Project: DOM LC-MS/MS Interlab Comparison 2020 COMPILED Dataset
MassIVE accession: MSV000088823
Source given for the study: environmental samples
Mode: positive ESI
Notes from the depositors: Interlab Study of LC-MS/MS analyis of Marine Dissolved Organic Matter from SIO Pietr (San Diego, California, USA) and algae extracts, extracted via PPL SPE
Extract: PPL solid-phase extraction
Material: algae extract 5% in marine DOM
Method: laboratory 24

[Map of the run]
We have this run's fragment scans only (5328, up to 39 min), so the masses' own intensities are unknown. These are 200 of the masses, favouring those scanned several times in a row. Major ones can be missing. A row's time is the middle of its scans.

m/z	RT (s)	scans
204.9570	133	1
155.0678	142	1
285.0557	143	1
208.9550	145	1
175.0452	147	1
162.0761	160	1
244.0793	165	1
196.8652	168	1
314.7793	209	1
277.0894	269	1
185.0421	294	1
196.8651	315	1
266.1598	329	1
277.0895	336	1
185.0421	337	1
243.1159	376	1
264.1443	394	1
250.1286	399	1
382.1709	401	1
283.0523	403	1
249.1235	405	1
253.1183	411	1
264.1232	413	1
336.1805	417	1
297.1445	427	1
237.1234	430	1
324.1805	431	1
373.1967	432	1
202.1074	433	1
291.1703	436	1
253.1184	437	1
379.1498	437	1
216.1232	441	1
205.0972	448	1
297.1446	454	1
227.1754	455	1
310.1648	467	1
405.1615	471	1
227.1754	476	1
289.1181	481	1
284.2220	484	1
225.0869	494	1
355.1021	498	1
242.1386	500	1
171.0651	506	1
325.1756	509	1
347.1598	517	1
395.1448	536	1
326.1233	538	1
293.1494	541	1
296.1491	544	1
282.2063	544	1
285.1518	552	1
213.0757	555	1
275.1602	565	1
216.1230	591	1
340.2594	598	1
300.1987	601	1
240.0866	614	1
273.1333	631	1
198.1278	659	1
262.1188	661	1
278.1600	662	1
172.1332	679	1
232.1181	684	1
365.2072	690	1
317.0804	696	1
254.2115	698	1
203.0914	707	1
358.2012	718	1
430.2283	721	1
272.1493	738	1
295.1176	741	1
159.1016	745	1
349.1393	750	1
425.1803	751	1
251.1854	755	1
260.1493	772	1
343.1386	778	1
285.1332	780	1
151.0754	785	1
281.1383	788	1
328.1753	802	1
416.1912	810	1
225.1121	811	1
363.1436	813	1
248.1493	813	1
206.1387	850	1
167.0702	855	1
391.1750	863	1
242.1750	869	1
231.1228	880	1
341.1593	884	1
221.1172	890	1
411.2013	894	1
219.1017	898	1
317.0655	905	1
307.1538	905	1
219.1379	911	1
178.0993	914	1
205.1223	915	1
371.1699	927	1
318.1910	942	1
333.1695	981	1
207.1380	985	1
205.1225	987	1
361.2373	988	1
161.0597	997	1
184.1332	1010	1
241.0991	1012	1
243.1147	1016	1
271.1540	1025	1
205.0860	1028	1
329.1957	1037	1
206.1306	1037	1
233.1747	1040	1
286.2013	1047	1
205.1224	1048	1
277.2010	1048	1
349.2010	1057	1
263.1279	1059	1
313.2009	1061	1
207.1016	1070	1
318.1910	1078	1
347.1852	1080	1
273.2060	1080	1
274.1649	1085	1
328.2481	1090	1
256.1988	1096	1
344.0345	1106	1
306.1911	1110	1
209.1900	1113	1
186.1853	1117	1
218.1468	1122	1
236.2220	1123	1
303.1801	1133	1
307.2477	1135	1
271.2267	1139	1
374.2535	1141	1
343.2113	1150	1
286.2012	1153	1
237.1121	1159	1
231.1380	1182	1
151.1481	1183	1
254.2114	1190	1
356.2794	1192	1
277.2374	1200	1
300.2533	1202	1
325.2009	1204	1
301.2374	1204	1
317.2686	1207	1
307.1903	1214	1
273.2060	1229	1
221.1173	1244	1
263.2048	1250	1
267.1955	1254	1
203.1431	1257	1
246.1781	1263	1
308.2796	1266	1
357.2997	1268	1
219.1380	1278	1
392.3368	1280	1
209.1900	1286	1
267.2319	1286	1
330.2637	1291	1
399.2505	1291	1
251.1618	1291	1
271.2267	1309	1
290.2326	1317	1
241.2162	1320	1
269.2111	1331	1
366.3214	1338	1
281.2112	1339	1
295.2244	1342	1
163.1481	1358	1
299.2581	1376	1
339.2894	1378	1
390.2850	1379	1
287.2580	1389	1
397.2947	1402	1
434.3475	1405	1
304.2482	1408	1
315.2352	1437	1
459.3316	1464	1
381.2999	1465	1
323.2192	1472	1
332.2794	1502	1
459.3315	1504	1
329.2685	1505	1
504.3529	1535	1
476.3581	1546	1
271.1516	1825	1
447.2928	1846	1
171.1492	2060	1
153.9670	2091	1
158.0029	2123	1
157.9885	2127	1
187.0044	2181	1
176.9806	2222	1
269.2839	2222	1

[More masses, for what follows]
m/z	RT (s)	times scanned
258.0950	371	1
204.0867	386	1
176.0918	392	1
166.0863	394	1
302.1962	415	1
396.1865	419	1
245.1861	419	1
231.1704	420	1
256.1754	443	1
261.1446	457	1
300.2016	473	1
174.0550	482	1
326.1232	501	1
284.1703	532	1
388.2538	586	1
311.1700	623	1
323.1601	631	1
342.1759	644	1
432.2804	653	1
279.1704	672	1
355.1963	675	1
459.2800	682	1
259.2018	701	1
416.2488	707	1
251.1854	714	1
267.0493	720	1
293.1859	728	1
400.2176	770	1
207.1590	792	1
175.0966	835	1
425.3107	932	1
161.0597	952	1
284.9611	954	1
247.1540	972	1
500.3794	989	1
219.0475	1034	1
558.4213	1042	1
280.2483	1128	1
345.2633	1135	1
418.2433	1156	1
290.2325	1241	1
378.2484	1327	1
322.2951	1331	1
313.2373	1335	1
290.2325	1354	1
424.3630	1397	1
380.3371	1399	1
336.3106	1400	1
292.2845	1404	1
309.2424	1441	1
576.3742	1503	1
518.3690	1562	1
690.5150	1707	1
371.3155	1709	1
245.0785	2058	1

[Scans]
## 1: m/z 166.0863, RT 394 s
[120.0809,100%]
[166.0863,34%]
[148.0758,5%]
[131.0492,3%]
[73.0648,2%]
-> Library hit: Phenylalanine; C9H11NO2; [M+H]+; NC(Cc1ccccc1)C(=O)O.
Assigned peaks:
  166.0863 C9H12NO2+ (precursor)
  131.0492 C9H7O+ loss of H2O + NH3
  120.0809 C8H10N+ loss of CH2O2

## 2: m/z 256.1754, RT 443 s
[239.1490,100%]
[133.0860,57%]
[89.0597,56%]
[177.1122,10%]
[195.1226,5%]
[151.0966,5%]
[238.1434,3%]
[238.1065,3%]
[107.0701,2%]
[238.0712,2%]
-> C10H22O6, seen as [M+NH4]+; assigned to pentaethylene glycol, OCCOCCOCCOCCOCCO. Class: Organooxygen compounds.
Candidates for C10H22O6 [M+NH4]+, with the chance of each:
  pentaethylene glycol, OCCOCCOCCOCCOCCO, p=91%
  other, p=9%
Assigned peaks:
  239.1490 C10H23O6+ loss of NH3
  195.1226 C8H19O5+ loss of C2H7NO
  177.1122 C8H17O4+
  151.0966 C6H15O4+ loss of C4H11NO2
  133.0860 C6H13O3+
  89.0597 C4H9O2+

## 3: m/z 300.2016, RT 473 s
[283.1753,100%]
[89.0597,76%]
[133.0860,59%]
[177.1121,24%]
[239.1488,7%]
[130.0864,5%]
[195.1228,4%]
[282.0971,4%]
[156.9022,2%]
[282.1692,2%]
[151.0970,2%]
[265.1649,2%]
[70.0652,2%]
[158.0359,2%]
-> C12H26O7, seen as [M+NH4]+; assigned to Hexaethylene glycol, OCCOCCOCCOCCOCCOCCO. Class: Organooxygen compounds.
Candidates for C12H26O7 [M+NH4]+, with the chance of each:
  Hexaethylene glycol, OCCOCCOCCOCCOCCOCCO, p=94%
  other, p=6%
Assigned peaks:
  283.1753 C12H27O7+ loss of NH3
  239.1488 C10H23O6+ loss of C2H7NO
  195.1228 C8H19O5+ loss of C4H11NO2
  133.0860 C6H13O3+
  89.0597 C4H9O2+

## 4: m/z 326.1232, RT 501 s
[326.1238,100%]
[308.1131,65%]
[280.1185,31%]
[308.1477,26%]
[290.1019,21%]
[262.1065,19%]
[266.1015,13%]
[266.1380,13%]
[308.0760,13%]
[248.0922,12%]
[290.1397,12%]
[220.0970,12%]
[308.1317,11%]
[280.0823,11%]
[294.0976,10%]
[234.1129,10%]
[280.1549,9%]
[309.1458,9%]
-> Likely O=C(O)CCCC(NC(Cc1ccc(O)cc1)C(=O)O)C(=O)O or a close isomer (C15H19NO7, [M+H]+).
Candidates for C15H19NO7 [M+H]+, with the chance of each:
  O=C(O)CCCC(NC(Cc1ccc(O)cc1)C(=O)O)C(=O)O, p=45%
  other, p=55%
Assigned peaks:
  326.1238 C15H20NO7+ (precursor)
  308.1131 C15H18NO6+ loss of H2O
  294.0976 C14H16NO6+ loss of CH4O
  290.1019 C15H16NO5+ loss of 2 H2O
  280.1185 C14H18NO5+ loss of CH2O2
  280.0823 C13H14NO6+ loss of C2H6O
  266.1015 C13H16NO5+ loss of C2H4O2
  248.0922 C13H14NO4+ loss of C2H6O3
  234.1129 C13H16NO3+ loss of C2H4O4
  220.0970 C12H14NO3+ loss of C3H6O4

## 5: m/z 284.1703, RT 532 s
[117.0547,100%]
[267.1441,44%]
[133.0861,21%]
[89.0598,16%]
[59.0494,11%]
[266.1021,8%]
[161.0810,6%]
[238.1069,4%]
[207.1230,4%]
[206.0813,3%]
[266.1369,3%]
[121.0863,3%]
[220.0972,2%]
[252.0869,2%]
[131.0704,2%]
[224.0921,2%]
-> [M+NH4]+ of C11H22O7; best candidate, uncertain: COC(=O)COCCOCCOCCOCCO. Class: Carboxylic acids and derivatives.
Candidates for C11H22O7 [M+NH4]+, with the chance of each:
  COC(=O)COCCOCCOCCOCCO, p=68%
  other, p=32%
Assigned peaks:
  267.1441 C11H23O7+ loss of NH3
  133.0861 C6H13O3+ loss of C5H13NO4
  117.0547 C5H9O3+
  89.0598 C4H9O2+ loss of C7H17NO5
  59.0494 C3H7O+

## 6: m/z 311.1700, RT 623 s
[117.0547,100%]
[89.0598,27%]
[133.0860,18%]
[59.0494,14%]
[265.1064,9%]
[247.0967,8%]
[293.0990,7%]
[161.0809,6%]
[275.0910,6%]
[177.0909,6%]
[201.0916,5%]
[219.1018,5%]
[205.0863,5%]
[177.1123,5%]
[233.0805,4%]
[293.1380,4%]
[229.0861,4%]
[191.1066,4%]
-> [M+H]+ of C13H26O8; a weak lead is COC(=O)COCCOCCOCCOCCOCCO or something close to it.
Candidates for C13H26O8 [M+H]+, with the chance of each:
  COC(=O)COCCOCCOCCOCCOCCO, p=21%
  other, p=79%
Assigned peaks:
  177.1123 C8H17O4+ loss of C5H10O4
  177.0909 C11H13O2+
  161.0809 C7H13O4+ loss of C6H14O4
  133.0860 C6H13O3+ loss of C7H14O5
  117.0547 C5H9O3+ loss of C8H18O5
  89.0598 C4H9O2+
  59.0494 C3H7O+

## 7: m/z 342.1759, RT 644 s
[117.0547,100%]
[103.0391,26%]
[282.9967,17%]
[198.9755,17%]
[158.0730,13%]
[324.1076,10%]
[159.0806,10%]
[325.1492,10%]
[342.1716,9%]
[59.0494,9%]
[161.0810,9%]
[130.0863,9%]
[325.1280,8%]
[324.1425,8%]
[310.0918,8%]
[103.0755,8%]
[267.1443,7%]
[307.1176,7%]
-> [M+NH4]+ of C13H24O9; best candidate, uncertain: COC(=O)COCCOCCOCCOCCOCC(=O)O. Class: Carboxylic acids and derivatives. This scan alone may not settle the call.
Candidates for C13H24O9 [M+NH4]+, with the chance of each:
  COC(=O)COCCOCCOCCOCCOCC(=O)O, p=54%
  other, p=46%
Assigned peaks:
  325.1492 C13H25O9+ loss of NH3
  267.1443 C11H23O7+ loss of C2H5NO2
  161.0810 C7H13O4+ loss of C6H15NO5
  159.0806 C11H11O+
  158.0730 C11H10O+•
  117.0547 C5H9O3+
  103.0755 C5H11O2+
  103.0391 C4H7O3+
  59.0494 C3H7O+

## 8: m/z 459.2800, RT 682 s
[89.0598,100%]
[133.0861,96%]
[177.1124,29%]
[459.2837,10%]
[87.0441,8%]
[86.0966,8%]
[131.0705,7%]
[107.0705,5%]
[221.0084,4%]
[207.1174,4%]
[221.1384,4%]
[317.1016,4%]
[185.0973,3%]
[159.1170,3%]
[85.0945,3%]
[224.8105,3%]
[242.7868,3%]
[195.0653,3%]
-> Likely decaethylene glycol, OCCOCCOCCOCCOCCOCCOCCOCCOCCOCCO (C20H42O11, [M+H]+). Class: Organooxygen compounds.
Candidates for C20H42O11 [M+H]+, with the chance of each:
  decaethylene glycol, OCCOCCOCCOCCOCCOCCOCCOCCOCCOCCO, p=89%
  other, p=11%
Assigned peaks:
  459.2837 C20H43O11+ (precursor)
  207.1174 C16H15+
  177.1124 C8H17O4+
  133.0861 C6H13O3+
  131.0705 C6H11O3+
  107.0705 C4H11O3+
  89.0598 C4H9O2+
  87.0441 C4H7O2+

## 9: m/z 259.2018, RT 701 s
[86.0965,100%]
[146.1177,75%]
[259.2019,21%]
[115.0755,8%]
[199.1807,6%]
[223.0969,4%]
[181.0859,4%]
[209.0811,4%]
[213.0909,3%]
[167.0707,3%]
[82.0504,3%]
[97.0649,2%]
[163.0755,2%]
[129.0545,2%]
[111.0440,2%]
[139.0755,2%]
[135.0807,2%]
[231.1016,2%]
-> [M+H]+ of C13H26N2O3; a weak lead is Leu-leu-ome, COC(=O)C(CC(C)C)NC(=O)C(N)CC(C)C or something close to it.
Assigned peaks:
  259.2019 C13H27N2O3+ (precursor)
  199.1807 C11H23N2O+ loss of C2H4O2
  146.1177 C7H16NO2+ loss of C6H11NO
  115.0755 C6H11O2+ loss of C7H16N2O
  86.0965 C5H12N+ loss of C8H15NO3

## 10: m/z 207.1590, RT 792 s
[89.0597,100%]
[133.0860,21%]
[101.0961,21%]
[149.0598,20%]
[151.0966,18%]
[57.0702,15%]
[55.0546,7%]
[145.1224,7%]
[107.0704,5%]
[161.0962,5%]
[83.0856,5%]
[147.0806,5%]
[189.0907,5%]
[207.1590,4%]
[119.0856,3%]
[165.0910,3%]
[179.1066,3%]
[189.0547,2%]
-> C10H22O4, seen as [M+H]+; assigned to Triethylene glycol monobutyl ether, CCCCOCCOCCOCCO. Class: Organooxygen compounds.
Candidates for C10H22O4 [M+H]+, with the chance of each:
  Triethylene glycol monobutyl ether, CCCCOCCOCCOCCO, p=93%
  other, p=7%
Assigned peaks:
  207.1590 C10H23O4+ (precursor)
  151.0966 C6H15O4+ loss of C4H8
  145.1224 C8H17O2+ loss of C2H6O2
  133.0860 C6H13O3+ loss of C4H10O
  107.0704 C4H11O3+ loss of C6H12O
  101.0961 C6H13O+ loss of C4H10O3
  89.0597 C4H9O2+ loss of C6H14O2
  83.0856 C6H11+
  57.0702 C4H9+ loss of C6H14O4
  55.0546 C4H7+

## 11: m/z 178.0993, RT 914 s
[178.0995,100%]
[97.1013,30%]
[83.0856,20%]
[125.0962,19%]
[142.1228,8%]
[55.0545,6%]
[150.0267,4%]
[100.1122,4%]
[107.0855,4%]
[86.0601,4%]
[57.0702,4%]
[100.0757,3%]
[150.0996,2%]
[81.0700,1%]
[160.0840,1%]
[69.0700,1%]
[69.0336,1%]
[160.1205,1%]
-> [M+H]+ of C8H16ClNO; best candidate, uncertain: 8-chlorooctanamide, NC(=O)CCCCCCCCl.
Candidates for C8H16ClNO [M+H]+, with the chance of each:
  8-chlorooctanamide, NC(=O)CCCCCCCCl, p=62%
  other, p=38%
Assigned peaks:
  178.0995 C8H17ClNO+ (precursor)
  142.1228 C8H16NO+ loss of HCl
  100.1122 C6H14N+ loss of C2H3ClO
  100.0757 C5H10NO+ loss of C3H7Cl
  97.1013 C7H13+ loss of CH4ClNO
  86.0601 C4H8NO+ loss of C4H9Cl
  83.0856 C6H11+ loss of C2H6ClNO
  81.0700 C6H9+
  69.0700 C5H9+ loss of C3H8ClNO
  69.0336 C4H5O+
  57.0702 C4H9+ loss of C4H8ClNO
  55.0545 C4H7+ loss of C4H10ClNO

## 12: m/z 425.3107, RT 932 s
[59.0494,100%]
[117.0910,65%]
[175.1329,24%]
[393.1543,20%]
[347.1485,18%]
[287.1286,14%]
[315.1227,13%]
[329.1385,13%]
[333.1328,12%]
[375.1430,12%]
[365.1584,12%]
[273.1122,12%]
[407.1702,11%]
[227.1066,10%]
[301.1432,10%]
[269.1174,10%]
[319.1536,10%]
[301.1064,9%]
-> [M+H]+ of C21H44O8; best candidate, uncertain: PPG (7), CC(O)COC(C)COC(C)COC(C)COC(C)COC(C)COC(C)CO. Class: Organooxygen compounds.
Candidates for C21H44O8 [M+H]+, with the chance of each:
  PPG (7), CC(O)COC(C)COC(C)COC(C)COC(C)COC(C)COC(C)CO, p=63%
  CC(O)COCC(C)OCC(C)OCC(C)OCC(C)OCC(C)OCC(C)O, p=4%
  other, p=33%
Assigned peaks:
  175.1329 C9H19O3+
  117.0910 C6H13O2+
  59.0494 C3H7O+

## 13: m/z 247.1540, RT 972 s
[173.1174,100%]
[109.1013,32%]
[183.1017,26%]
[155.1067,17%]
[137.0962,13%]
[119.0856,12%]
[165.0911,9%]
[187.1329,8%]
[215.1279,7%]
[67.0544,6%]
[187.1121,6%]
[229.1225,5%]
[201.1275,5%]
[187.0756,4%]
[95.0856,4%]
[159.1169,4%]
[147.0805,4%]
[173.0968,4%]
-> [M+H]+ of C12H22O5; a weak lead is dimethyl 2-hydroxydecanedioate, COC(=O)CCCCCCCC(O)C(=O)OC or something close to it.
Candidates for C12H22O5 [M+H]+, with the chance of each:
  dimethyl 2-hydroxydecanedioate, COC(=O)CCCCCCCC(O)C(=O)OC, p=35%
  other, p=65%
Assigned peaks:
  215.1279 C11H19O4+ loss of CH4O
  187.1329 C10H19O3+ loss of C2H4O2
  183.1017 C10H15O3+
  173.1174 C9H17O3+ loss of C3H6O2
  165.0911 C10H13O2+
  155.1067 C9H15O2+ loss of C3H8O3
  137.0962 C9H13O+
  119.0856 C9H11+
  109.1013 C8H13+ loss of C4H10O5
  67.0544 C5H7+ loss of C7H16O5

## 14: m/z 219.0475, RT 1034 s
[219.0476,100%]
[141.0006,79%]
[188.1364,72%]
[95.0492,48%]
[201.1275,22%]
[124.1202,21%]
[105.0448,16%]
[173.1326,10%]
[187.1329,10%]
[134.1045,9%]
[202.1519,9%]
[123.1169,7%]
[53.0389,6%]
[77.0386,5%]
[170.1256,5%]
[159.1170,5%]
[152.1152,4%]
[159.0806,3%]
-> C12H10O2S, seen as [M+H]+; assigned to Diphenylsulfone, O=S(=O)(c1ccccc1)c1ccccc1.

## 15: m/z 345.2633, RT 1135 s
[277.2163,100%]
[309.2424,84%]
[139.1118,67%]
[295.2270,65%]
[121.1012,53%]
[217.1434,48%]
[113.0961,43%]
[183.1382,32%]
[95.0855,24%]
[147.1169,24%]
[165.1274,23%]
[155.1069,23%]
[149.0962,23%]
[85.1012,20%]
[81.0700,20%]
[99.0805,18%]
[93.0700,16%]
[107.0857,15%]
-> Tentatively the lipid FA 18:1;O3 methyl ester (C19H36O5, [M+H]+).
Assigned peaks:
  309.2424 C19H33O3+ loss of 2 H2O
  295.2270 C18H31O3+
  277.2163 C18H29O2+
  217.1434 C11H21O4+ loss of C8H16O
  183.1382 C11H19O2+ loss of C8H18O3
  165.1274 C11H17O+
  155.1069 C9H15O2+ loss of C10H22O3
  149.0962 C10H13O+
  147.1169 C11H15+
  139.1118 C9H15O+
  121.1012 C9H13+
  113.0961 C7H13O+
  107.0857 C8H11+
  99.0805 C6H11O+
  95.0855 C7H11+
  93.0700 C7H9+
  85.1012 C6H13+
  81.0700 C6H9+

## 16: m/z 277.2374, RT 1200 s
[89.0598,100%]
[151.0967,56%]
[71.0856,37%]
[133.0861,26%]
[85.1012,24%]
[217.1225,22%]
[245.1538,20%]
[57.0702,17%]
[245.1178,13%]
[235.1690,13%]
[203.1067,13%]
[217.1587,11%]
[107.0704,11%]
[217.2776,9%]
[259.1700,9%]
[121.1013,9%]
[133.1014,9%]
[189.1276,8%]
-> [M+H]+ of C15H32O4; a weak lead is 2-[2-(2-nonoxyethoxy)ethoxy]ethanol, CCCCCCCCCOCCOCCOCCO or something close to it.
Candidates for C15H32O4 [M+H]+, with the chance of each:
  2-[2-(2-nonoxyethoxy)ethoxy]ethanol, CCCCCCCCCOCCOCCOCCO, p=25%
  other, p=75%
Assigned peaks:
  151.0967 C6H15O4+ loss of C9H18
  133.1014 C10H13+
  121.1013 C9H13+
  107.0704 C4H11O3+ loss of C11H22O
  85.1012 C6H13+ loss of C9H20O4
  71.0856 C5H11+
  57.0702 C4H9+

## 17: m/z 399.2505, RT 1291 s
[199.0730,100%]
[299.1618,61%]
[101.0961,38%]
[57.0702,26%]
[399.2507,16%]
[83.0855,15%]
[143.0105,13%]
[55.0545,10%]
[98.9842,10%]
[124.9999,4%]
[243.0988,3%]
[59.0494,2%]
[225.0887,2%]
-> C18H39O7P, seen as [M+H]+; assigned to Tri(butoxyethyl)phosphate, CCCCOCCOP(=O)(OCCOCCCC)OCCOCCCC. Class: Organic phosphoric acids and derivatives.
Candidates for C18H39O7P [M+H]+, with the chance of each:
  Tri(butoxyethyl)phosphate, CCCCOCCOP(=O)(OCCOCCCC)OCCOCCCC, p=97%
  other, p=3%
Assigned peaks:
  399.2507 C18H40O7P+ (precursor)
  299.1618 C12H28O6P+ loss of C6H12O
  199.0730 C6H16O5P+
  143.0105 C2H8O5P+
  124.9999 C2H6O4P+
  101.0961 C6H13O+
  98.9842 H4O4P+
  83.0855 C6H11+
  57.0702 C4H9+
  55.0545 C4H7+

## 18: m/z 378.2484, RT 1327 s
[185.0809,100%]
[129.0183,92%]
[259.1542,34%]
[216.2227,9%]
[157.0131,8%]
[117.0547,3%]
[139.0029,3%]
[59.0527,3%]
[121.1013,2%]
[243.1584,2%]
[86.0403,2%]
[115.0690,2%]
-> Likely Tributyl citrate, CCCCOC(=O)CC(O)(CC(=O)OCCCC)C(=O)OCCCC (C18H32O7, [M+NH4]+).
Candidates for C18H32O7 [M+NH4]+, with the chance of each:
  Tributyl citrate, CCCCOC(=O)CC(O)(CC(=O)OCCCC)C(=O)OCCCC, p=77%
  tris(2-methylpropyl) 2-hydroxypropane-1,2,3-tricarboxylate, CC(C)COC(=O)CC(O)(CC(=O)OCC(C)C)C(=O)OCC(C)C, p=4%
  other, p=19%
Assigned peaks:
  259.1542 C13H23O5+ loss of C5H13NO2
  185.0809 C9H13O4+
  157.0131 C6H5O5+
  129.0183 C5H5O4+

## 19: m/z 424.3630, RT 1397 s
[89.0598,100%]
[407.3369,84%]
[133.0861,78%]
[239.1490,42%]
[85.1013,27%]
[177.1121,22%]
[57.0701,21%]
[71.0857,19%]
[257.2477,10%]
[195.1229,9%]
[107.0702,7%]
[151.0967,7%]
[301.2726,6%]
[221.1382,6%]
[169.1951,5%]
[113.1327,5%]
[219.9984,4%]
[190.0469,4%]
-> Likely Laureth-5, CCCCCCCCCCCCOCCOCCOCCOCCOCCO or a close isomer (C22H46O6, [M+NH4]+). Class: Organooxygen compounds.
Assigned peaks:
  407.3369 C22H47O6+ loss of NH3
  239.1490 C10H23O6+ loss of C12H27N
  195.1229 C8H19O5+
  169.1951 C12H25+
  151.0967 C6H15O4+
  113.1327 C8H17+
  107.0702 C4H11O3+
  85.1013 C6H13+
  71.0857 C5H11+
  57.0701 C4H9+

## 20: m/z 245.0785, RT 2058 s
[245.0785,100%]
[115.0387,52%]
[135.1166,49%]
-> [M+Na]+ of C12H14O4; a weak lead is Diethyl phthalate, CCOC(=O)c1ccccc1C(=O)OCC or something close to it. Class: Benzene and substituted derivatives. This ion alone may not settle the call.
Assigned peaks:
  245.0785 C12H14NaO4+ (precursor)
  115.0387 C5H7O3+ loss of C7H7NaO

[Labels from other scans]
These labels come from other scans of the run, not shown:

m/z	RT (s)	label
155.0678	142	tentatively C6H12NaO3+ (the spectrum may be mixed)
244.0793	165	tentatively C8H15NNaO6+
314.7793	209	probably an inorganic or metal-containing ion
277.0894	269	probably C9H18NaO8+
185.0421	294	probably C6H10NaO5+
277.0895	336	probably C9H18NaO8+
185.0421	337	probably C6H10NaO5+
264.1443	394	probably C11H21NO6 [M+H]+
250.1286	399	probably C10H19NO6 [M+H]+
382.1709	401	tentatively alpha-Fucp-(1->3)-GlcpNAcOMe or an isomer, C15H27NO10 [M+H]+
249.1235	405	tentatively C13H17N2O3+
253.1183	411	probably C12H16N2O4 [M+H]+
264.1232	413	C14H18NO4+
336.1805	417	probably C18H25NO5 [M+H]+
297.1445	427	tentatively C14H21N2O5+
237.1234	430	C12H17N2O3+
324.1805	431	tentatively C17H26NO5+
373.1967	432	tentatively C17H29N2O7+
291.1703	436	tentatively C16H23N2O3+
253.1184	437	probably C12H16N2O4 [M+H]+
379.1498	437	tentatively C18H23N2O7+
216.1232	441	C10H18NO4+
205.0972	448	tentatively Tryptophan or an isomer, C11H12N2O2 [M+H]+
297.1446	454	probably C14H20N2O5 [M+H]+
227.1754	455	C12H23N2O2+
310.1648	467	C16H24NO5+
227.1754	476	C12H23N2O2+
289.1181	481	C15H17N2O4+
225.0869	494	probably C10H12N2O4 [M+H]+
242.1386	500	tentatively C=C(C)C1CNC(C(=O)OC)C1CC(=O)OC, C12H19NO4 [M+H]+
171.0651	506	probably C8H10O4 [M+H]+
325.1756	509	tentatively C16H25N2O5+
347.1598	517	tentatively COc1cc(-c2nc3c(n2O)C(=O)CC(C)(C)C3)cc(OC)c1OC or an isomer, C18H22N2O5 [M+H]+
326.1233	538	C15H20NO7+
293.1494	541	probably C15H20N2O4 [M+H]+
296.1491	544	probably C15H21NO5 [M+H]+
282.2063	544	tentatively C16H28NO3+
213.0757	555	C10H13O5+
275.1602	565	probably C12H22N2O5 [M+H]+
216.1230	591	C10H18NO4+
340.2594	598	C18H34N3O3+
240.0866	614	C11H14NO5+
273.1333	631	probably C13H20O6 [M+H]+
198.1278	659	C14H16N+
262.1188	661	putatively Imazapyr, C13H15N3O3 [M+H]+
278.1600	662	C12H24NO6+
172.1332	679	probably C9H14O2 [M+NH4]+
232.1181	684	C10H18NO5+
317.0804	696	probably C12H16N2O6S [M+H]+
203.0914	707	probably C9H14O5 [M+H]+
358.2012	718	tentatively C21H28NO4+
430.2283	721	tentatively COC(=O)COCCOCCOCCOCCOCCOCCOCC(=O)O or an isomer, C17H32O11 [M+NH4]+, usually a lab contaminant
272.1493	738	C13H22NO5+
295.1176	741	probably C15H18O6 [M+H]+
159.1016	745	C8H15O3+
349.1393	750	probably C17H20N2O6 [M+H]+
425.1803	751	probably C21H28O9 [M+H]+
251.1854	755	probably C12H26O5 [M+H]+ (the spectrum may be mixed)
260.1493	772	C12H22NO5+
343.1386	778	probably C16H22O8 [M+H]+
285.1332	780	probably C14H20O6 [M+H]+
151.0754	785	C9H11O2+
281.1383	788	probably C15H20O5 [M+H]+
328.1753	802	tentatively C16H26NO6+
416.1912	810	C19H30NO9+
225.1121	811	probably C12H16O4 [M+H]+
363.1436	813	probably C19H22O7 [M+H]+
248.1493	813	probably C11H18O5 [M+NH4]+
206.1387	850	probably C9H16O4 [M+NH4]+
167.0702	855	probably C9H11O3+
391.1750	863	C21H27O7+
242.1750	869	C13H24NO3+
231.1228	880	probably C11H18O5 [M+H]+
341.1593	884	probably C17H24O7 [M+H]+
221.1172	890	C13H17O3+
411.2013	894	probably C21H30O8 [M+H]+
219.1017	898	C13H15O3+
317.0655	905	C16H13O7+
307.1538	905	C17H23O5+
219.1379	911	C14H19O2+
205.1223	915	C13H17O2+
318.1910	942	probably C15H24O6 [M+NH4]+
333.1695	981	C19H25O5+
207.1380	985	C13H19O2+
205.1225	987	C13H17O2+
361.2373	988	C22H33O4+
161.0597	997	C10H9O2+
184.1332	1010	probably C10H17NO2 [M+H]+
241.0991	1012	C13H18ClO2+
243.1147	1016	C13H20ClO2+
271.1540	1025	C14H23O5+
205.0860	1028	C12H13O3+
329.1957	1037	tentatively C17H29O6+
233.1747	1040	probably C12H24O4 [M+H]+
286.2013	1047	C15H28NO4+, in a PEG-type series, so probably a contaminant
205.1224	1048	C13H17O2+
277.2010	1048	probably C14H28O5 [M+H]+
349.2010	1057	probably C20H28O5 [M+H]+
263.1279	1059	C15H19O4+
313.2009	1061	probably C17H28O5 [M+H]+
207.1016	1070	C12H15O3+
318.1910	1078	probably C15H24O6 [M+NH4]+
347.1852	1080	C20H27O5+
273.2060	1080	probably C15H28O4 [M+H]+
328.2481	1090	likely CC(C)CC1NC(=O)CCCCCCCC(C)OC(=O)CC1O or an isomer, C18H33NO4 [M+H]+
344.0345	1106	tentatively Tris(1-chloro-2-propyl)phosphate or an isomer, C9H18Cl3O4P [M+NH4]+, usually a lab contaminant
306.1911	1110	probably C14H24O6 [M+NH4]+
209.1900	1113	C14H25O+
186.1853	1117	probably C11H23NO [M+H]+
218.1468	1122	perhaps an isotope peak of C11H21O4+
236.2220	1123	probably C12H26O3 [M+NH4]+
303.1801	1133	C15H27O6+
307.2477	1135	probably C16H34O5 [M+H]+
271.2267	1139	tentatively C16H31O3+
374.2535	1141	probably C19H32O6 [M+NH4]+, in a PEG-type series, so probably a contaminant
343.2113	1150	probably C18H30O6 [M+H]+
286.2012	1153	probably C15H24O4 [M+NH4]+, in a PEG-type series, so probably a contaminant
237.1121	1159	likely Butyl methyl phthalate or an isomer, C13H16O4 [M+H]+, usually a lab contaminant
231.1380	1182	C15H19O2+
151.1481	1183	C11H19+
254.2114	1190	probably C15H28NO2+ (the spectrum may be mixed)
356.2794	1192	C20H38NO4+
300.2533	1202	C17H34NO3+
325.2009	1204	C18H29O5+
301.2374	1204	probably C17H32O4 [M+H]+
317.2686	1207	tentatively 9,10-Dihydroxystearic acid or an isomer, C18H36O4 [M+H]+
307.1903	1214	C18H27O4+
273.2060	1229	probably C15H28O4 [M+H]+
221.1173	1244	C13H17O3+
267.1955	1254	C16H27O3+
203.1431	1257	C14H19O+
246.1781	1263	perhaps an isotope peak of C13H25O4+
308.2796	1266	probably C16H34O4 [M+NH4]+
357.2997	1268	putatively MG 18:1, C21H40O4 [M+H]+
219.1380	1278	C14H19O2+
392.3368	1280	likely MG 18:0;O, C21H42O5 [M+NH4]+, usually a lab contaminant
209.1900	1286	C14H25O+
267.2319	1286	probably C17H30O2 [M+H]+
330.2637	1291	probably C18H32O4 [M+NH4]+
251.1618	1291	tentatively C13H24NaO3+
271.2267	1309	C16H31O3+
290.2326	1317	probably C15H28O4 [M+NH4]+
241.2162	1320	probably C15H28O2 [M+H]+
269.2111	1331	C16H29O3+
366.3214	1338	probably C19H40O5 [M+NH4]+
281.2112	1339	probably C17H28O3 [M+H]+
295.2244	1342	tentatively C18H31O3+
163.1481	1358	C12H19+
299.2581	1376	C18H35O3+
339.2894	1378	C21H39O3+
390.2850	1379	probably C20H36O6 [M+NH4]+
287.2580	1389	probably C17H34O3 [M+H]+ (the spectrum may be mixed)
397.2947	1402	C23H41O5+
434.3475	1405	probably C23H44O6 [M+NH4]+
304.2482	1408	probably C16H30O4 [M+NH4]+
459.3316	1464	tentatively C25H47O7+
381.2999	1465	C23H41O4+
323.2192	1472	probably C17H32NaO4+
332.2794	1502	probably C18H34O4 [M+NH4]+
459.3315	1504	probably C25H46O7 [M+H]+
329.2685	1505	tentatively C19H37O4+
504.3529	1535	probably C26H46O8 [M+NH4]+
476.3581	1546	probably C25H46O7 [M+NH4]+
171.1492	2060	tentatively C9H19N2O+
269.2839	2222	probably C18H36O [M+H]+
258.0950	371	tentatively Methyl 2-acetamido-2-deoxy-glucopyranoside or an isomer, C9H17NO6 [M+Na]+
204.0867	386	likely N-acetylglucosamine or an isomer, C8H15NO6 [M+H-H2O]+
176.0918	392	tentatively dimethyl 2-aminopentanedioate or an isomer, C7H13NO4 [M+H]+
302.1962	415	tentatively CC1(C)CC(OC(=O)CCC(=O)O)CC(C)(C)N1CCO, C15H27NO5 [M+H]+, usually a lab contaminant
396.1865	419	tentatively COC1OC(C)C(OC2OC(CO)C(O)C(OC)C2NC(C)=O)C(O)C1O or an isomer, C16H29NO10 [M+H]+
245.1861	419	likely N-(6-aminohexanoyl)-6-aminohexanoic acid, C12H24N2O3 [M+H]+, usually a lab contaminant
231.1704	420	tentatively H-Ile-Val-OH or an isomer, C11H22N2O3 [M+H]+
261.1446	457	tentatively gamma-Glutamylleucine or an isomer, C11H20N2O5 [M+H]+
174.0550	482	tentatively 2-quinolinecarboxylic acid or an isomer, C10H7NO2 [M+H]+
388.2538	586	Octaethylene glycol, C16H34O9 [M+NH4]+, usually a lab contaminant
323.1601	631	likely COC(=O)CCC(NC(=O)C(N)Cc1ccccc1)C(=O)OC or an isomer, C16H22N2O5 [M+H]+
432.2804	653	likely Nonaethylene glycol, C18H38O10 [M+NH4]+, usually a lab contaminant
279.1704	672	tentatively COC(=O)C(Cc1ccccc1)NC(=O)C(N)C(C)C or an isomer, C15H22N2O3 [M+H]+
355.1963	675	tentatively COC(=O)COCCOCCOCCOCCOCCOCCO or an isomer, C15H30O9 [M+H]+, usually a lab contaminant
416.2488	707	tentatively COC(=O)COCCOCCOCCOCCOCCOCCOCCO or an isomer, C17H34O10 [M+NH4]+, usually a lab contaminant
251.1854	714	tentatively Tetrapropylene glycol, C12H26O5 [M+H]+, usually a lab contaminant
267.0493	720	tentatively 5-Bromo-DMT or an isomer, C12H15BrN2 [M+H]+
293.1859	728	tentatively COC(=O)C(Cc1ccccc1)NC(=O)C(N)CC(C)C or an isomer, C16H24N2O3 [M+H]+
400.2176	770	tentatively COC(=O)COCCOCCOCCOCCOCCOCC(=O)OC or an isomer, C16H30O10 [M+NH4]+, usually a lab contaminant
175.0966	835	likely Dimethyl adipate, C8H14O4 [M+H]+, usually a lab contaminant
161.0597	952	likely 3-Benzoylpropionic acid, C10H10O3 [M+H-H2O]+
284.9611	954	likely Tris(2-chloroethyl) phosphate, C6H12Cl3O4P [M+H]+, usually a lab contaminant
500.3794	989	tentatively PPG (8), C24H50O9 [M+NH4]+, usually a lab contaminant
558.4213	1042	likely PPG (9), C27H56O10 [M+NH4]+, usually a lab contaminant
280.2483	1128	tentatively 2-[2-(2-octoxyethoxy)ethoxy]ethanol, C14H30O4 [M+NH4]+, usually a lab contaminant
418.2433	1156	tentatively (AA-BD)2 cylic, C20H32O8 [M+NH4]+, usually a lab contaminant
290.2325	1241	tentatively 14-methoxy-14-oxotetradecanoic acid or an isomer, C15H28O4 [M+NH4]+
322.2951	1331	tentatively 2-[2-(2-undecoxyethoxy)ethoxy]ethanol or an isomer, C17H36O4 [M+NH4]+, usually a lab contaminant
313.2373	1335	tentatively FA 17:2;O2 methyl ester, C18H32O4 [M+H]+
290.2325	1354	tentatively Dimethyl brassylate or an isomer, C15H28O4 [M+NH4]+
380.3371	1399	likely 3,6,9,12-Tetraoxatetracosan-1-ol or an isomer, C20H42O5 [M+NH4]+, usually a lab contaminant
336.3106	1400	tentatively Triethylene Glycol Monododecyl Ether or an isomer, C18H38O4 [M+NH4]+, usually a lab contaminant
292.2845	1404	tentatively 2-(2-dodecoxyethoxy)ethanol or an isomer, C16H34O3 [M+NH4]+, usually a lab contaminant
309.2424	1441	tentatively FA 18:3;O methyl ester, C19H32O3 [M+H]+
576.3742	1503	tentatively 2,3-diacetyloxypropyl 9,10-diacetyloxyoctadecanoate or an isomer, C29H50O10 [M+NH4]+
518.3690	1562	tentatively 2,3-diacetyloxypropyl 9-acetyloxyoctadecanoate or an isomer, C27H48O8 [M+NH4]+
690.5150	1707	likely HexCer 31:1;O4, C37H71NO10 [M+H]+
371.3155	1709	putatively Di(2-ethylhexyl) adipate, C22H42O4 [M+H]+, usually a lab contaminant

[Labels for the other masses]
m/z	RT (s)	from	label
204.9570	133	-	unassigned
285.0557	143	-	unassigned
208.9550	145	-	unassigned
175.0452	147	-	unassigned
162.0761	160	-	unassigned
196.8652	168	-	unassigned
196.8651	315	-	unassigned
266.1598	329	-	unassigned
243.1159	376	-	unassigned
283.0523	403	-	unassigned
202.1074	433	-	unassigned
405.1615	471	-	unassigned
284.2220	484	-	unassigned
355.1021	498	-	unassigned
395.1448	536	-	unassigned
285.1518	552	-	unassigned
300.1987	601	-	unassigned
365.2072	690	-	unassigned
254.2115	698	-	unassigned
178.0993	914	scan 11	tentatively 8-chlorooctanamide, C8H16ClNO [M+H]+
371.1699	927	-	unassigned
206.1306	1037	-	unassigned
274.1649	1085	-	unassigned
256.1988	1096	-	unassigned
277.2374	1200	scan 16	tentatively 2-[2-(2-nonoxyethoxy)ethoxy]ethanol or an isomer, C15H32O4 [M+H]+, usually a lab contaminant
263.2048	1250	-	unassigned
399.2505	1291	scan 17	Tri(butoxyethyl)phosphate, C18H39O7P [M+H]+, usually a lab contaminant
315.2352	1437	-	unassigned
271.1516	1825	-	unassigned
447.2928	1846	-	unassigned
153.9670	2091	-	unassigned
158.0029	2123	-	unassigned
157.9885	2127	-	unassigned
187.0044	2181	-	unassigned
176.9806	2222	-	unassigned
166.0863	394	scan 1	putatively Phenylalanine, C9H11NO2 [M+H]+
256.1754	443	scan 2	pentaethylene glycol, C10H22O6 [M+NH4]+, usually a lab contaminant
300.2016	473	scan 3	Hexaethylene glycol, C12H26O7 [M+NH4]+, usually a lab contaminant
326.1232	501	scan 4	likely O=C(O)CCCC(NC(Cc1ccc(O)cc1)C(=O)O)C(=O)O or an isomer, C15H19NO7 [M+H]+
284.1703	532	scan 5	tentatively COC(=O)COCCOCCOCCOCCO, C11H22O7 [M+NH4]+, usually a lab contaminant
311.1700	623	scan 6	tentatively COC(=O)COCCOCCOCCOCCOCCO or an isomer, C13H26O8 [M+H]+, usually a lab contaminant
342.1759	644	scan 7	tentatively COC(=O)COCCOCCOCCOCCOCC(=O)O, C13H24O9 [M+NH4]+, usually a lab contaminant
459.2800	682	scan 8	likely decaethylene glycol, C20H42O11 [M+H]+, usually a lab contaminant
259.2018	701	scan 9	tentatively Leu-leu-ome or an isomer, C13H26N2O3 [M+H]+
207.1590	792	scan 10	Triethylene glycol monobutyl ether, C10H22O4 [M+H]+, usually a lab contaminant
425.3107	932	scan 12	tentatively PPG (7), C21H44O8 [M+H]+, usually a lab contaminant
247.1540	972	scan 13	tentatively dimethyl 2-hydroxydecanedioate or an isomer, C12H22O5 [M+H]+
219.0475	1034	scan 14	likely Diphenylsulfone, C12H10O2S [M+H]+, usually a lab contaminant
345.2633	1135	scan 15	tentatively FA 18:1;O3 methyl ester, C19H36O5 [M+H]+
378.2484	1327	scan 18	likely Tributyl citrate, C18H32O7 [M+NH4]+, usually a lab contaminant
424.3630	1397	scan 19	likely Laureth-5 or an isomer, C22H46O6 [M+NH4]+, usually a lab contaminant
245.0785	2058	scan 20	tentatively Diethyl phthalate or an isomer, C12H14O4 [M+Na]+, usually a lab contaminant

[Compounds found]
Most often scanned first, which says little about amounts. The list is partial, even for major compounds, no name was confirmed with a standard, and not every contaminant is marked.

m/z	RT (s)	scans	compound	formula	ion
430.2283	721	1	tentatively COC(=O)COCCOCCOCCOCCOCCOCCOCC(=O)O or an isomer, usually a lab contaminant	C17H32O11	[M+NH4]+
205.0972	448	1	tentatively Tryptophan or an isomer	C11H12N2O2	[M+H]+
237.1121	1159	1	likely Butyl methyl phthalate or an isomer, usually a lab contaminant	C13H16O4	[M+H]+
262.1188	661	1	putatively Imazapyr	C13H15N3O3	[M+H]+
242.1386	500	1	tentatively C=C(C)C1CNC(C(=O)OC)C1CC(=O)OC	C12H19NO4	[M+H]+
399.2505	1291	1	Tri(butoxyethyl)phosphate, usually a lab contaminant	C18H39O7P	[M+H]+
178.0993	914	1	tentatively 8-chlorooctanamide	C8H16ClNO	[M+H]+
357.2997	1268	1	putatively MG 18:1	C21H40O4	[M+H]+
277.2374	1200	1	tentatively 2-[2-(2-nonoxyethoxy)ethoxy]ethanol or an isomer, usually a lab contaminant	C15H32O4	[M+H]+
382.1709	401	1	tentatively alpha-Fucp-(1->3)-GlcpNAcOMe or an isomer	C15H27NO10	[M+H]+
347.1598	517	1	tentatively COc1cc(-c2nc3c(n2O)C(=O)CC(C)(C)C3)cc(OC)c1OC or an isomer	C18H22N2O5	[M+H]+
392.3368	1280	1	likely MG 18:0;O, usually a lab contaminant	C21H42O5	[M+NH4]+
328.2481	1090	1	likely CC(C)CC1NC(=O)CCCCCCCC(C)OC(=O)CC1O or an isomer	C18H33NO4	[M+H]+
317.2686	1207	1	tentatively 9,10-Dihydroxystearic acid or an isomer	C18H36O4	[M+H]+
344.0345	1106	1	tentatively Tris(1-chloro-2-propyl)phosphate or an isomer, usually a lab contaminant	C9H18Cl3O4P	[M+NH4]+
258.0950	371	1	tentatively Methyl 2-acetamido-2-deoxy-glucopyranoside or an isomer	C9H17NO6	[M+Na]+
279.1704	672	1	tentatively COC(=O)C(Cc1ccccc1)NC(=O)C(N)C(C)C or an isomer	C15H22N2O3	[M+H]+
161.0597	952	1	likely 3-Benzoylpropionic acid	C10H10O3	[M+H-H2O]+
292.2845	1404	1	tentatively 2-(2-dodecoxyethoxy)ethanol or an isomer, usually a lab contaminant	C16H34O3	[M+NH4]+
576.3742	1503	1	tentatively 2,3-diacetyloxypropyl 9,10-diacetyloxyoctadecanoate or an isomer	C29H50O10	[M+NH4]+
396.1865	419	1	tentatively COC1OC(C)C(OC2OC(CO)C(O)C(OC)C2NC(C)=O)C(O)C1O or an isomer	C16H29NO10	[M+H]+
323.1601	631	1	likely COC(=O)CCC(NC(=O)C(N)Cc1ccccc1)C(=O)OC or an isomer	C16H22N2O5	[M+H]+
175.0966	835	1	likely Dimethyl adipate, usually a lab contaminant	C8H14O4	[M+H]+
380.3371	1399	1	likely 3,6,9,12-Tetraoxatetracosan-1-ol or an isomer, usually a lab contaminant	C20H42O5	[M+NH4]+
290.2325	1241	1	tentatively 14-methoxy-14-oxotetradecanoic acid or an isomer	C15H28O4	[M+NH4]+
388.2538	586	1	Octaethylene glycol, usually a lab contaminant	C16H34O9	[M+NH4]+
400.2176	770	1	tentatively COC(=O)COCCOCCOCCOCCOCCOCC(=O)OC or an isomer, usually a lab contaminant	C16H30O10	[M+NH4]+
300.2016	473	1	Hexaethylene glycol, usually a lab contaminant	C12H26O7	[M+NH4]+
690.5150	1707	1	likely HexCer 31:1;O4	C37H71NO10	[M+H]+
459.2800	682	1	likely decaethylene glycol, usually a lab contaminant	C20H42O11	[M+H]+
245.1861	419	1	likely N-(6-aminohexanoyl)-6-aminohexanoic acid, usually a lab contaminant	C12H24N2O3	[M+H]+
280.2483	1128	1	tentatively 2-[2-(2-octoxyethoxy)ethoxy]ethanol, usually a lab contaminant	C14H30O4	[M+NH4]+
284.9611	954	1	likely Tris(2-chloroethyl) phosphate, usually a lab contaminant	C6H12Cl3O4P	[M+H]+
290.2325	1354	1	tentatively Dimethyl brassylate or an isomer	C15H28O4	[M+NH4]+
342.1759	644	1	tentatively COC(=O)COCCOCCOCCOCCOCC(=O)O, usually a lab contaminant	C13H24O9	[M+NH4]+
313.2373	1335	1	tentatively FA 17:2;O2 methyl ester	C18H32O4	[M+H]+
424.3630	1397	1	likely Laureth-5 or an isomer, usually a lab contaminant	C22H46O6	[M+NH4]+
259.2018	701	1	tentatively Leu-leu-ome or an isomer	C13H26N2O3	[M+H]+
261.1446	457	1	tentatively gamma-Glutamylleucine or an isomer	C11H20N2O5	[M+H]+
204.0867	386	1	likely N-acetylglucosamine or an isomer	C8H15NO6	[M+H-H2O]+
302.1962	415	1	tentatively CC1(C)CC(OC(=O)CCC(=O)O)CC(C)(C)N1CCO, usually a lab contaminant	C15H27NO5	[M+H]+
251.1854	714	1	tentatively Tetrapropylene glycol, usually a lab contaminant	C12H26O5	[M+H]+
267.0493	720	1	tentatively 5-Bromo-DMT or an isomer	C12H15BrN2	[M+H]+
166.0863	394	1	putatively Phenylalanine	C9H11NO2	[M+H]+
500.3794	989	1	tentatively PPG (8), usually a lab contaminant	C24H50O9	[M+NH4]+
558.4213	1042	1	likely PPG (9), usually a lab contaminant	C27H56O10	[M+NH4]+
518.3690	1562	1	tentatively 2,3-diacetyloxypropyl 9-acetyloxyoctadecanoate or an isomer	C27H48O8	[M+NH4]+
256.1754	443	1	pentaethylene glycol, usually a lab contaminant	C10H22O6	[M+NH4]+
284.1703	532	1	tentatively COC(=O)COCCOCCOCCOCCO, usually a lab contaminant	C11H22O7	[M+NH4]+
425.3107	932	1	tentatively PPG (7), usually a lab contaminant	C21H44O8	[M+H]+
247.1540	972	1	tentatively dimethyl 2-hydroxydecanedioate or an isomer	C12H22O5	[M+H]+
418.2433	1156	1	tentatively (AA-BD)2 cylic, usually a lab contaminant	C20H32O8	[M+NH4]+
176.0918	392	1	tentatively dimethyl 2-aminopentanedioate or an isomer	C7H13NO4	[M+H]+
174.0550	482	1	tentatively 2-quinolinecarboxylic acid or an isomer	C10H7NO2	[M+H]+
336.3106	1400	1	tentatively Triethylene Glycol Monododecyl Ether or an isomer, usually a lab contaminant	C18H38O4	[M+NH4]+
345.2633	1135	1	tentatively FA 18:1;O3 methyl ester	C19H36O5	[M+H]+
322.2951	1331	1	tentatively 2-[2-(2-undecoxyethoxy)ethoxy]ethanol or an isomer, usually a lab contaminant	C17H36O4	[M+NH4]+
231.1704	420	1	tentatively H-Ile-Val-OH or an isomer	C11H22N2O3	[M+H]+
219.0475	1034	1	likely Diphenylsulfone, usually a lab contaminant	C12H10O2S	[M+H]+
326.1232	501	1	likely O=C(O)CCCC(NC(Cc1ccc(O)cc1)C(=O)O)C(=O)O or an isomer	C15H19NO7	[M+H]+
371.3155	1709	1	putatively Di(2-ethylhexyl) adipate, usually a lab contaminant	C22H42O4	[M+H]+
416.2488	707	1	tentatively COC(=O)COCCOCCOCCOCCOCCOCCOCCO or an isomer, usually a lab contaminant	C17H34O10	[M+NH4]+
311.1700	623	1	tentatively COC(=O)COCCOCCOCCOCCOCCO or an isomer, usually a lab contaminant	C13H26O8	[M+H]+
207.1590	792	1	Triethylene glycol monobutyl ether, usually a lab contaminant	C10H22O4	[M+H]+
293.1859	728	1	tentatively COC(=O)C(Cc1ccccc1)NC(=O)C(N)CC(C)C or an isomer	C16H24N2O3	[M+H]+
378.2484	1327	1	likely Tributyl citrate, usually a lab contaminant	C18H32O7	[M+NH4]+
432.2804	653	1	likely Nonaethylene glycol, usually a lab contaminant	C18H38O10	[M+NH4]+
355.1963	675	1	tentatively COC(=O)COCCOCCOCCOCCOCCOCCO or an isomer, usually a lab contaminant	C15H30O9	[M+H]+
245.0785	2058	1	tentatively Diethyl phthalate or an isomer, usually a lab contaminant	C12H14O4	[M+Na]+
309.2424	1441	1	tentatively FA 18:3;O methyl ester	C19H32O3	[M+H]+